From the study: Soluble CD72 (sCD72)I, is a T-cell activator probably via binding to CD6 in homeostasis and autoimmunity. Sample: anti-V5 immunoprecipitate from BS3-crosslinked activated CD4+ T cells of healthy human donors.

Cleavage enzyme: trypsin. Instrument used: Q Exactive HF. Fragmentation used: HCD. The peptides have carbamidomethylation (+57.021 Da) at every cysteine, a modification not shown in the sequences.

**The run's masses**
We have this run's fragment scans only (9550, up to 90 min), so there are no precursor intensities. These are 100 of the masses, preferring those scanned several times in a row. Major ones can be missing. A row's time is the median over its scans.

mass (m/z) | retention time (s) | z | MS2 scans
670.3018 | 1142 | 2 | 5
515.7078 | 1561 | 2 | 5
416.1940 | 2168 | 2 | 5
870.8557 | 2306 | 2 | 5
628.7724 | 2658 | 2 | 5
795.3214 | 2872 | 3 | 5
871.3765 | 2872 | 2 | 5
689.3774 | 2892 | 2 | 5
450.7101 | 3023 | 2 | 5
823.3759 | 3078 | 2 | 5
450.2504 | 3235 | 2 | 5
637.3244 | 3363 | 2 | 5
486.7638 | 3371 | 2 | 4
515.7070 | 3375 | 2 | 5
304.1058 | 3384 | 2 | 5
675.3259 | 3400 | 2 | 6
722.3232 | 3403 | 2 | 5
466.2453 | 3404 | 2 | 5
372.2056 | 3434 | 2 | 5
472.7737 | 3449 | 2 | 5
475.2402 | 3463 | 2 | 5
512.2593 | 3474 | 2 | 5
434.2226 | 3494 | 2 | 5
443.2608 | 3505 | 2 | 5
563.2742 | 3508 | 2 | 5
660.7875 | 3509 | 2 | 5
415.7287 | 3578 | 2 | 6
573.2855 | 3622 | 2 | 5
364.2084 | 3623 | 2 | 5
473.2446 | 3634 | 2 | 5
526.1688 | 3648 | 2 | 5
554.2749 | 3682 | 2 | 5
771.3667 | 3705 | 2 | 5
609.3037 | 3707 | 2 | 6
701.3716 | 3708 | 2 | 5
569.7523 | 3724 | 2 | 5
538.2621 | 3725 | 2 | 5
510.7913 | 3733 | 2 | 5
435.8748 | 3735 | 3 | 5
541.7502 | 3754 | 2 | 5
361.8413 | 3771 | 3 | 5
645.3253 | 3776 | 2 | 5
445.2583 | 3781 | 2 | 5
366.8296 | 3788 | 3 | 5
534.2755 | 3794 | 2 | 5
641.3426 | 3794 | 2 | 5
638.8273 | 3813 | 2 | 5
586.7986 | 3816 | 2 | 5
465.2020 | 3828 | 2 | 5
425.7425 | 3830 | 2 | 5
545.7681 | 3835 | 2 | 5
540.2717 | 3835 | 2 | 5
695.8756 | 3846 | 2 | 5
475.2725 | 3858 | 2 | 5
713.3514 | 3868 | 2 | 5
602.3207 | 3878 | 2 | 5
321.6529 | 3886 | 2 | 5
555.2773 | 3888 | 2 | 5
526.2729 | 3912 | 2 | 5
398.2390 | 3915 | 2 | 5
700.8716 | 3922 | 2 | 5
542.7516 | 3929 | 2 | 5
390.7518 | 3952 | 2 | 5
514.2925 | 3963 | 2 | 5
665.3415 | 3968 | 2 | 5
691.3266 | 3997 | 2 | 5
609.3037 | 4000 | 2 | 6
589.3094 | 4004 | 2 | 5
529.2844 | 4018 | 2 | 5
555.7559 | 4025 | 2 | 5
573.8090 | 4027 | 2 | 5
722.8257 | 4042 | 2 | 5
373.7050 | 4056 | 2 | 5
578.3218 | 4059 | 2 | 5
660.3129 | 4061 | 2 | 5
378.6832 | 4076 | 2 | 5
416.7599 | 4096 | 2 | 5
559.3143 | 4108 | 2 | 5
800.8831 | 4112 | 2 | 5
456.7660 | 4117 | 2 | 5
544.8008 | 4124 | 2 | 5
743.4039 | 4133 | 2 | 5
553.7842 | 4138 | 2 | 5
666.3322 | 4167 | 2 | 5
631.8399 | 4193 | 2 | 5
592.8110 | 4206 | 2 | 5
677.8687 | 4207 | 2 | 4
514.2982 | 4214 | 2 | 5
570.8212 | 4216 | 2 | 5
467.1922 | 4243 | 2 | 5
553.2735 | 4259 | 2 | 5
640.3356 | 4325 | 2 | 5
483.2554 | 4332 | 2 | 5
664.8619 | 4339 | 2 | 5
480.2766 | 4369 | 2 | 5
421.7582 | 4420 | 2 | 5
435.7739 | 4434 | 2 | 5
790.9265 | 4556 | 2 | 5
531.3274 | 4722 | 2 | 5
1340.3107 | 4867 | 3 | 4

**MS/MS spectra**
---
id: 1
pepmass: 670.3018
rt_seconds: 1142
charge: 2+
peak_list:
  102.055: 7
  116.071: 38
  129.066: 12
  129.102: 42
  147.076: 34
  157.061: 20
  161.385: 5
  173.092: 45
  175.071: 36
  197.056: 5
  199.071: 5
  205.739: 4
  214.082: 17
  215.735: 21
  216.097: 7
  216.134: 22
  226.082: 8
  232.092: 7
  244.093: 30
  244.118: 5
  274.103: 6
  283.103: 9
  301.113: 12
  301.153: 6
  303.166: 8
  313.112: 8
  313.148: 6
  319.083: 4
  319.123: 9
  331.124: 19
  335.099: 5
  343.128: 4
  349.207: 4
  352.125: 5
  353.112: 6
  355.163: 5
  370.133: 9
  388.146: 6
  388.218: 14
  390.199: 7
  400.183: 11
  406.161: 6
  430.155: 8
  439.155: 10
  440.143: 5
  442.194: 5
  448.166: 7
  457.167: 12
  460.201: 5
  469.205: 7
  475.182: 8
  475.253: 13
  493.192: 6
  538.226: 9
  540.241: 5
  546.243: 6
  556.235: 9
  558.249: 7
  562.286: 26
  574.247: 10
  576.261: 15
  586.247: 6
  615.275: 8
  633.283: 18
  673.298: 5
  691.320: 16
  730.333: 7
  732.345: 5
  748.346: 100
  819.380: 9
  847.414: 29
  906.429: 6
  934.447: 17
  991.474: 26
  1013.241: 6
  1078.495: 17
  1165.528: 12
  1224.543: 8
Identified fragments:
102.055  Imm-E
116.071  y1
147.076  a2
157.061  b2-H2O
173.092  y2
175.071  b2
214.082  internal SSG-H2O
216.134  internal SK
232.092  internal SSG
244.093  b3-H2O
274.103  internal GES
301.153  internal GSVG
303.166  internal SSK
319.123  internal SSSG
331.124  b4-H2O
388.146  b5-H2O
388.218  y4
390.199  internal SSSK
406.161  b5
475.182  b6-H2O
475.253  y5
493.192  b6
562.286  y6
574.247  b7-H2O
691.320  y7
730.333  y8-H2O
748.346  y8
847.414  y9
934.447  y10
991.474  y11
1078.495  y12
1165.528  y13
1224.543  b14
Top hit: SSSSGSVGESSSKGP - 99%

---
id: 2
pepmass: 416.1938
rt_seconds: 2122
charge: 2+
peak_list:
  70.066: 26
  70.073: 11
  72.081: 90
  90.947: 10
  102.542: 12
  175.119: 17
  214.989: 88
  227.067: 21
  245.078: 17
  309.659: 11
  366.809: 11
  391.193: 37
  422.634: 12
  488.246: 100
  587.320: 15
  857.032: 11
Identified fragments:
70.066  Imm-P
72.081  Imm-V
175.119  y1
227.067  b2-H2O
245.078  b2
391.193  y3
488.246  y4
587.320  y5
Top hit: EDVPSER - 95%

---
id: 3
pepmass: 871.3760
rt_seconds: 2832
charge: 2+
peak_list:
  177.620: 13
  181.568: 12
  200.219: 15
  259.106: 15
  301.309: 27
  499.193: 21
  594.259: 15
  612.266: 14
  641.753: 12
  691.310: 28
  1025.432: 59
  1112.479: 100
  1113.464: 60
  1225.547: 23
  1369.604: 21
Identified fragments:
259.106  b4
499.193  b8-H2O
612.266  b9-H2O
691.310  y9
1025.432  y13
1112.479  y14
1225.547  y15
1369.604  y17
Top hit: GGSGGGGSISGGGYGSGGGSGGR - 90%

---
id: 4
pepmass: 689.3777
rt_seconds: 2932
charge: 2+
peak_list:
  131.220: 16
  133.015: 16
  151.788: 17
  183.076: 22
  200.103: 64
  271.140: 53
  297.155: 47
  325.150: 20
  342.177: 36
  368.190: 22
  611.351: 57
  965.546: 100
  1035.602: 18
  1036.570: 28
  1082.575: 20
Identified fragments:
183.076  b2-NH3
200.103  b2
271.140  b3
297.155  internal PAQ
325.150  b4-NH3
342.177  b4
368.190  internal PAQA
611.351  y6
965.546  y10
1036.570  y11
Top hit: AQAAAPASVPAQAPK - 90%

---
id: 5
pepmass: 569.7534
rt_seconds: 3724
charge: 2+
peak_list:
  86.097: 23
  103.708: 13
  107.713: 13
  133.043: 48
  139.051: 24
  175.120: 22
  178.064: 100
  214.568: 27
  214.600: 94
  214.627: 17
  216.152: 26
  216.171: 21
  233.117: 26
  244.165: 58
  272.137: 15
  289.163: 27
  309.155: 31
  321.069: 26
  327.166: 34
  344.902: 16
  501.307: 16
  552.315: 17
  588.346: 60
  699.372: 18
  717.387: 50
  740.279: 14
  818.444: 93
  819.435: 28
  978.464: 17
Identified fragments:
86.097  Imm-L/I
133.043  a1
175.120  y1
272.137  y2-NH3
289.163  y2
321.069  b2
501.307  y4
588.346  y5
699.372  y6-H2O
717.387  y6
818.444  y7
978.464  y8
Top hit: CCTESLVNR - 99%

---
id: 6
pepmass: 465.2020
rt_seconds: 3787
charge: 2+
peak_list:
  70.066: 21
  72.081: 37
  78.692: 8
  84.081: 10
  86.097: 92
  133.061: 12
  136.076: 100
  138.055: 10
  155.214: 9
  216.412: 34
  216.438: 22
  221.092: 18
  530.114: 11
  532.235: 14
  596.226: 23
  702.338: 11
Identified fragments:
86.097  Imm-L/I
136.076  Imm-Y
221.092  b2
596.226  y4
702.338  y6-CH4SO
Top hit: YGLNM(+15.99)CR - 90%

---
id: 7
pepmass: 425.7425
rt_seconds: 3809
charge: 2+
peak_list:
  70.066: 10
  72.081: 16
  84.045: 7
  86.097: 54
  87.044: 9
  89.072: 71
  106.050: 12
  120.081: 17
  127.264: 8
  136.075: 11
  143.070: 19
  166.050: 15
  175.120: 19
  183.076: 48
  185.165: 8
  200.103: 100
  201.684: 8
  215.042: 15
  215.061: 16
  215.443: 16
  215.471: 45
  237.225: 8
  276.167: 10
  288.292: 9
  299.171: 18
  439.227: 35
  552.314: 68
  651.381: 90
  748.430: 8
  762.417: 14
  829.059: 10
Identified fragments:
72.081  Imm-V
84.045  Imm-Q-NH3
86.097  Imm-L/I
136.075  Imm-Y
175.120  y1
183.076  b2-NH3
200.103  b2
276.167  y2
299.171  b3
439.227  y3
552.314  y4
651.381  y5
762.417  y6-NH3
Top hit: AQVIYTR - 98%

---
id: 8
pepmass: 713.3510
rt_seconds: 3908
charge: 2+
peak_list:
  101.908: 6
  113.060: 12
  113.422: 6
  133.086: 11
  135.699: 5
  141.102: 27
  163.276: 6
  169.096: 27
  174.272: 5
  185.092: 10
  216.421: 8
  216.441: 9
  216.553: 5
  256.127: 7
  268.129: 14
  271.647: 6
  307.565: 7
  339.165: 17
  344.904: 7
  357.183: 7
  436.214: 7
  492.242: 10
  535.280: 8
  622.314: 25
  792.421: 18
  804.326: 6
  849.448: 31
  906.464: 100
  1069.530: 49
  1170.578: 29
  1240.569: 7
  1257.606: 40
Identified fragments:
141.102  a2
169.096  b2
185.092  internal PS
256.127  b3
339.165  b4-H2O
357.183  b4
436.214  y4
535.280  y5
622.314  y6
792.421  y8
849.448  y9
906.464  y10
1069.530  y11
1170.578  y12
1240.569  y13-NH3
1257.606  y13
Top hit: APSTYGGGLSVSSSR - 99%

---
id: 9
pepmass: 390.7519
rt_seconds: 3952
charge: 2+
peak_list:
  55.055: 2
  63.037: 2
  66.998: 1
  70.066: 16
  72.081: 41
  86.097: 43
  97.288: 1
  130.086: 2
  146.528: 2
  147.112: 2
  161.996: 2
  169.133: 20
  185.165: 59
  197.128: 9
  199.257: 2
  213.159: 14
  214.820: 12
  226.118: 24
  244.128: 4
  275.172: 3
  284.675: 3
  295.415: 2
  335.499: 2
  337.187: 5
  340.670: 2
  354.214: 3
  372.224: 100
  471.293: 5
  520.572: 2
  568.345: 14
Identified fragments:
70.066  Imm-P
72.081  Imm-V
86.097  Imm-L/I
130.086  y1-NH3
147.112  y1
169.133  internal PV-CO
185.165  a2
197.128  internal PV
213.159  b2
226.118  internal PQ
275.172  y2
284.675  y5²⁺
354.214  y3-H2O
372.224  y3
471.293  y4
568.345  y5
Top hit: VLPVPQK - 95%

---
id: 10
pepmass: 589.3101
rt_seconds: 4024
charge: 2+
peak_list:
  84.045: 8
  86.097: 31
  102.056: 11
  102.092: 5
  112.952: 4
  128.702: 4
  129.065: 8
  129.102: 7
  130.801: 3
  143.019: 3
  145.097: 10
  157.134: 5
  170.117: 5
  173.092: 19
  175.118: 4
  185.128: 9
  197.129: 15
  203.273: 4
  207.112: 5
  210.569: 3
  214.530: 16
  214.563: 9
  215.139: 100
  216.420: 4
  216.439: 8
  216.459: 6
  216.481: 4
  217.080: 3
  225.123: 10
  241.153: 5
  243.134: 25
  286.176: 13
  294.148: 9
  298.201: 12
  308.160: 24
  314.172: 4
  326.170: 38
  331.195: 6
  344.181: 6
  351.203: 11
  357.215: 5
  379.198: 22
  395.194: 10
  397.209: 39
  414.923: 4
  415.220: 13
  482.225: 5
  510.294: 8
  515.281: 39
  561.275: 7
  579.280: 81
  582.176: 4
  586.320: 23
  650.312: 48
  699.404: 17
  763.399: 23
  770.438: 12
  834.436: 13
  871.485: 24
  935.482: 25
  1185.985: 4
Identified fragments:
84.045  Imm-E-H2O
86.097  Imm-L/I
102.056  a1
129.102  y1-H2O
145.097  internal TA-CO
157.134  internal AL-CO
173.092  internal TA
185.128  internal AL
215.139  a2
225.123  b2-H2O
243.134  b2
286.176  internal ITA
294.148  y2
326.170  b3-H2O
331.195  y3-CH4SO
344.181  b3
357.215  internal TALA
395.194  y3
397.209  b4-H2O
415.220  b4
482.225  y4
510.294  b5-H2O
515.281  y5-CH4SO
561.275  y5-H2O
579.280  y5
586.320  y6-CH4SO
650.312  y6
699.404  y7-CH4SO
763.399  y7
770.438  y8-CH4SO
834.436  y8
871.485  y9-CH4SO
935.482  y9
Top hit: EITALAPSTM(+15.99)K - 99%

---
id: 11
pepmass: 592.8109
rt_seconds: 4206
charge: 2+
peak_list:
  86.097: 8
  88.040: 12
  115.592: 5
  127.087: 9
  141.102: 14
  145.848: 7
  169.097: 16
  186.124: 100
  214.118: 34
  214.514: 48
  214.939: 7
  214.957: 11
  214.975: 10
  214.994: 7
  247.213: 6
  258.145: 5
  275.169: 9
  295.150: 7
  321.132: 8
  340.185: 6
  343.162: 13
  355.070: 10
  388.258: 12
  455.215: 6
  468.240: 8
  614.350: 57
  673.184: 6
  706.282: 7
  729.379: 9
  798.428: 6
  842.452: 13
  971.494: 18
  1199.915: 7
Identified fragments:
86.097  Imm-L/I
88.040  Imm-D
186.124  a2
214.118  b2
258.145  y2-NH3
275.169  y2
340.185  internal PEI
343.162  b3
388.258  y3
455.215  internal EIDP
614.350  y5
729.379  y6
842.452  y7
971.494  y8
Top hit: NVEIDPEIQK - 99%

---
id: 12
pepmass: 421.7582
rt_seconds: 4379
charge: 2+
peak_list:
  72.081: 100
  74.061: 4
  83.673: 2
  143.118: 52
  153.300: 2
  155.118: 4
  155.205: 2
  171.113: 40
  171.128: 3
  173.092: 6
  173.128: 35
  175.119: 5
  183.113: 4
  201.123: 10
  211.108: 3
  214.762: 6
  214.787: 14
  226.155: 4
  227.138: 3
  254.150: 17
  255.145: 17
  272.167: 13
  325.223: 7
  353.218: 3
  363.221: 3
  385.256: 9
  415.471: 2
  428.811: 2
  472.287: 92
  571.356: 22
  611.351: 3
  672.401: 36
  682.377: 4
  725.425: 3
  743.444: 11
Identified fragments:
72.081  Imm-V
74.061  Imm-T
143.118  a2
171.113  b2
173.092  internal AT
173.128  internal TV-CO
175.119  y1
183.113  internal TV-H2O
201.123  internal TV
254.150  b3-H2O
255.145  y2-NH3
272.167  y2
353.218  b4-H2O
363.221  y7-H2O²⁺
385.256  y3
472.287  y4
571.356  b6
672.401  y6
725.425  y7-H2O
743.444  y7
Top hit: VATVSLPR - 99%

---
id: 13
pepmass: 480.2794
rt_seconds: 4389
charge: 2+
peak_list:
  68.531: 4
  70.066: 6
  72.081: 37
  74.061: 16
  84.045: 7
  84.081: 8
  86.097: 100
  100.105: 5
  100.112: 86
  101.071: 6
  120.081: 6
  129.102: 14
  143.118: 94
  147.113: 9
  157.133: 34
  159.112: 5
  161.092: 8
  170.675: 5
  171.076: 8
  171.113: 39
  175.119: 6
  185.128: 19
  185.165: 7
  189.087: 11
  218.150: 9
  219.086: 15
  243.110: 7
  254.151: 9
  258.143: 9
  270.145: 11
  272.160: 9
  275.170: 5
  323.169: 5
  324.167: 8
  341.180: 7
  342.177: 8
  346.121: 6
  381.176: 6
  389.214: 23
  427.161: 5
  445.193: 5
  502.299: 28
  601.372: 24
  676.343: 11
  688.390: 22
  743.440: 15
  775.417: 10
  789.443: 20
Identified fragments:
72.081  Imm-V
74.061  Imm-T
84.045  Imm-Q-NH3
84.081  Imm-K-NH3
86.097  Imm-L/I
101.071  Imm-Q
129.102  y1-H2O
143.118  a2
147.113  y1
161.092  internal TS-CO
171.076  internal TS-H2O
171.113  b2
189.087  internal TS
243.110  internal NQ
254.151  b3-H2O
258.143  y2-NH3
272.160  b3
275.170  y2
341.180  b4-H2O
389.214  y3
502.299  y4
601.372  y5
688.390  y6
789.443  y7
Top hit: GLTSVINQK - 99%

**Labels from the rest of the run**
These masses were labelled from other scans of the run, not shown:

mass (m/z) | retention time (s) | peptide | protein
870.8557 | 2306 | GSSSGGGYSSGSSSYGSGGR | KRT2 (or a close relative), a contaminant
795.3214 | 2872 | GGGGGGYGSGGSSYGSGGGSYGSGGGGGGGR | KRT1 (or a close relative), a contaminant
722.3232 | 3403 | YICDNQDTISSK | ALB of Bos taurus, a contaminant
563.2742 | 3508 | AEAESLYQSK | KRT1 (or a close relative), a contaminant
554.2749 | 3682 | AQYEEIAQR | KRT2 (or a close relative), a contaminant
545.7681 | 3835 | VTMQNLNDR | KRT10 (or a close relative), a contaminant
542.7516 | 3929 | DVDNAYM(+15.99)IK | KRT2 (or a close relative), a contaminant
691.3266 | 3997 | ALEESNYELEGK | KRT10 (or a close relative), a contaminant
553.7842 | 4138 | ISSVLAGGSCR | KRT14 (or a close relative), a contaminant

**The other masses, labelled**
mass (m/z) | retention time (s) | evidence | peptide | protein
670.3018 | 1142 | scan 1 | SSSSGSVGESSSKGP | KRT10 (or a close relative), a contaminant
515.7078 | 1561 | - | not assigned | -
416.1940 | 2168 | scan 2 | EDVPSER | CSN1S1 of Bos taurus, a contaminant
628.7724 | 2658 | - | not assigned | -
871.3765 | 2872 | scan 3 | GGSGGGGSISGGGYGSGGGSGGR | KRT2 (or a close relative), a contaminant
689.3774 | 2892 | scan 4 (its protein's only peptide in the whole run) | AQAAAPASVPAQAPK | RPL29 (rests on one peptide)
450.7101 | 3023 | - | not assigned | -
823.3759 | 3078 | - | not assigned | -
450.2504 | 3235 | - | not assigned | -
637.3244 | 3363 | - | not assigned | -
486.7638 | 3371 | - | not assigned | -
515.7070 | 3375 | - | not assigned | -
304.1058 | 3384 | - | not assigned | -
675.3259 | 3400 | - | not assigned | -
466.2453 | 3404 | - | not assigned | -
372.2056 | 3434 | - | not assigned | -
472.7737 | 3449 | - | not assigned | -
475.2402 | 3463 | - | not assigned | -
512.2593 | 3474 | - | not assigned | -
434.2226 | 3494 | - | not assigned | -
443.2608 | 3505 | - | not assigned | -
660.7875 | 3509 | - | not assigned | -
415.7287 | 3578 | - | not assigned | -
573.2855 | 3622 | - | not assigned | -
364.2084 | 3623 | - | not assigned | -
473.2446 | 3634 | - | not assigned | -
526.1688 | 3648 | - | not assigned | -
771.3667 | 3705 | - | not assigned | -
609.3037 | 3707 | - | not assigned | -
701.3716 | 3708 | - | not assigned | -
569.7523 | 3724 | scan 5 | CCTESLVNR | ALB of Bos taurus, a contaminant
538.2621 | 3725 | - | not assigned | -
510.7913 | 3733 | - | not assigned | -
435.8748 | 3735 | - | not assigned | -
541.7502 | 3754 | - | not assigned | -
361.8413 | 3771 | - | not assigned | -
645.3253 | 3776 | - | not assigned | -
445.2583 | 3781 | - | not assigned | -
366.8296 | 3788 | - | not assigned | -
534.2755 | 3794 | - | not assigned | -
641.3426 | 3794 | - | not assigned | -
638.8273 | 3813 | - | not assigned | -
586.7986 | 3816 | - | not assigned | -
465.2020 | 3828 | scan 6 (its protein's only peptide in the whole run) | YGLNM(+15.99)CR | RPS29 (rests on one peptide)
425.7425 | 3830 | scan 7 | AQVIYTR | RPS25
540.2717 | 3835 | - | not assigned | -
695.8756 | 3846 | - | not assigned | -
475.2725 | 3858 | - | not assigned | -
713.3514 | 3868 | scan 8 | APSTYGGGLSVSSSR | KRT14 (or a close relative), a contaminant
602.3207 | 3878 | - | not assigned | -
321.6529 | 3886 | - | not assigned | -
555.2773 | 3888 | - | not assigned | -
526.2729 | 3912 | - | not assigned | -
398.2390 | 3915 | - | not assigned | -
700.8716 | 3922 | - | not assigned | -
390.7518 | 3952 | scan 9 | VLPVPQK | CSN2 of Bos taurus, a contaminant
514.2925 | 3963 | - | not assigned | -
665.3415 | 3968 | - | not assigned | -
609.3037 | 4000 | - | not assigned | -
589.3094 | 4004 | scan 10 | EITALAPSTM(+15.99)K | ACTB (or a close relative)
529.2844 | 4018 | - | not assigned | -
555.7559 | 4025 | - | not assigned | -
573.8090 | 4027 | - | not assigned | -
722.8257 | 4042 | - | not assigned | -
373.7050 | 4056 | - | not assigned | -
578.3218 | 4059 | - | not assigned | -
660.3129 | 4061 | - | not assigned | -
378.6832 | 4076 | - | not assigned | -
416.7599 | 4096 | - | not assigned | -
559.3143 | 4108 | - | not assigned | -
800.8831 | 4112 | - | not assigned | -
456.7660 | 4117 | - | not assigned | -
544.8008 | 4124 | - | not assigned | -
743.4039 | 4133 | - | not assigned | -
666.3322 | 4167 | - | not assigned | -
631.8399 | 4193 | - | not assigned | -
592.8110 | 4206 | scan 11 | NVEIDPEIQK | KRT1 (or a close relative), a contaminant
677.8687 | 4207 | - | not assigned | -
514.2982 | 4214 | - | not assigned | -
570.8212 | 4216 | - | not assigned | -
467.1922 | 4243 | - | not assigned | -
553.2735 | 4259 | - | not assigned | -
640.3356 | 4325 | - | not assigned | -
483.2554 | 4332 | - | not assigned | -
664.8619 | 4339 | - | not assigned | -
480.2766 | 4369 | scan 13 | GLTSVINQK | LDHB
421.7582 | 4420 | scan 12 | VATVSLPR | Trypsin (P00761) of Sus scrofa, a contaminant
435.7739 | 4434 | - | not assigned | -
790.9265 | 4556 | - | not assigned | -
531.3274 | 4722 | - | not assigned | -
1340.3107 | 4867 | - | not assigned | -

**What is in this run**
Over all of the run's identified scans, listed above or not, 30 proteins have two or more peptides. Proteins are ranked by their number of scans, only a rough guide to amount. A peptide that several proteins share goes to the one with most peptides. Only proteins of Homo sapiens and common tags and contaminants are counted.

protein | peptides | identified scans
Keratin, type II cytoskeletal 1 (KRT1, P04264), a common contaminant | 36 | 133
Keratin, type I cytoskeletal 10 (KRT10, P13645), a common contaminant | 25 | 127
Keratin, type I cytoskeletal 9 (KRT9, P35527), a common contaminant | 18 | 119
Keratin, type II cytoskeletal 2 epidermal (KRT2, P35908), a common contaminant | 24 | 94
Albumin (ALB, P02769, Bos taurus), a common contaminant | 16 | 47
Trypsin (P00761, Sus scrofa), a common contaminant | 5 | 41
Actin, cytoplasmic 1 (ACTB, P60709) (or a close relative) | 8 | 33
Keratin, type I cytoskeletal 14 (KRT14, P02533), a common contaminant | 10 | 30
Keratin, type II cytoskeletal 5 (KRT5, P13647), a common contaminant | 8 | 25
Albumin (ALB, P02768) | 14 | 19
Kappa-casein (CSN3, P02668, Bos taurus), a common contaminant | 3 | 15
Alpha-S2-casein (CSN1S2, P02663, Bos taurus), a common contaminant | 7 | 11
Keratin, type II cytoskeletal 6A (KRT6A, P02538), a common contaminant | 4 | 9
Small ribosomal subunit protein uS13 (RPS18, P62269) | 2 | 9
Small ribosomal subunit protein eS25 (RPS25, P62851) | 3 | 8
Beta-lactoglobulin (LGB, P02754, Bos taurus), a common contaminant | 6 | 7
Alpha-S1-casein (CSN1S1, P02662, Bos taurus), a common contaminant | 5 | 7
Beta-casein (CSN2, P02666, Bos taurus), a common contaminant | 3 | 6
Hornerin (HRNR, Q86YZ3), a common contaminant | 5 | 5
Glyceraldehyde-3-phosphate dehydrogenase (GAPDH, P04406) | 4 | 5
Keratin, type I cytoskeletal 16 (KRT16, P08779), a common contaminant | 2 | 4
Histone H1.3 (H1-3, P16402) (or a close relative) | 3 | 3
Keratin, type II cytoskeletal 6B (KRT6B, P04259), a common contaminant | 2 | 3
L-lactate dehydrogenase B chain (LDHB, P07195) | 2 | 3
Dermcidin (DCD, P81605), a common contaminant | 2 | 3
Desmoplakin (DSP, P15924) | 2 | 2
Plastin-2 (LCP1, P13796) (or a close relative) | 2 | 2
Junction plakoglobin (JUP, P14923) | 2 | 2
Polymeric immunoglobulin receptor (PIGR, P01833) | 2 | 2
Ubiquitin-ribosomal protein eS31 fusion protein (RPS27A, P62979) (or a close relative) | 2 | 2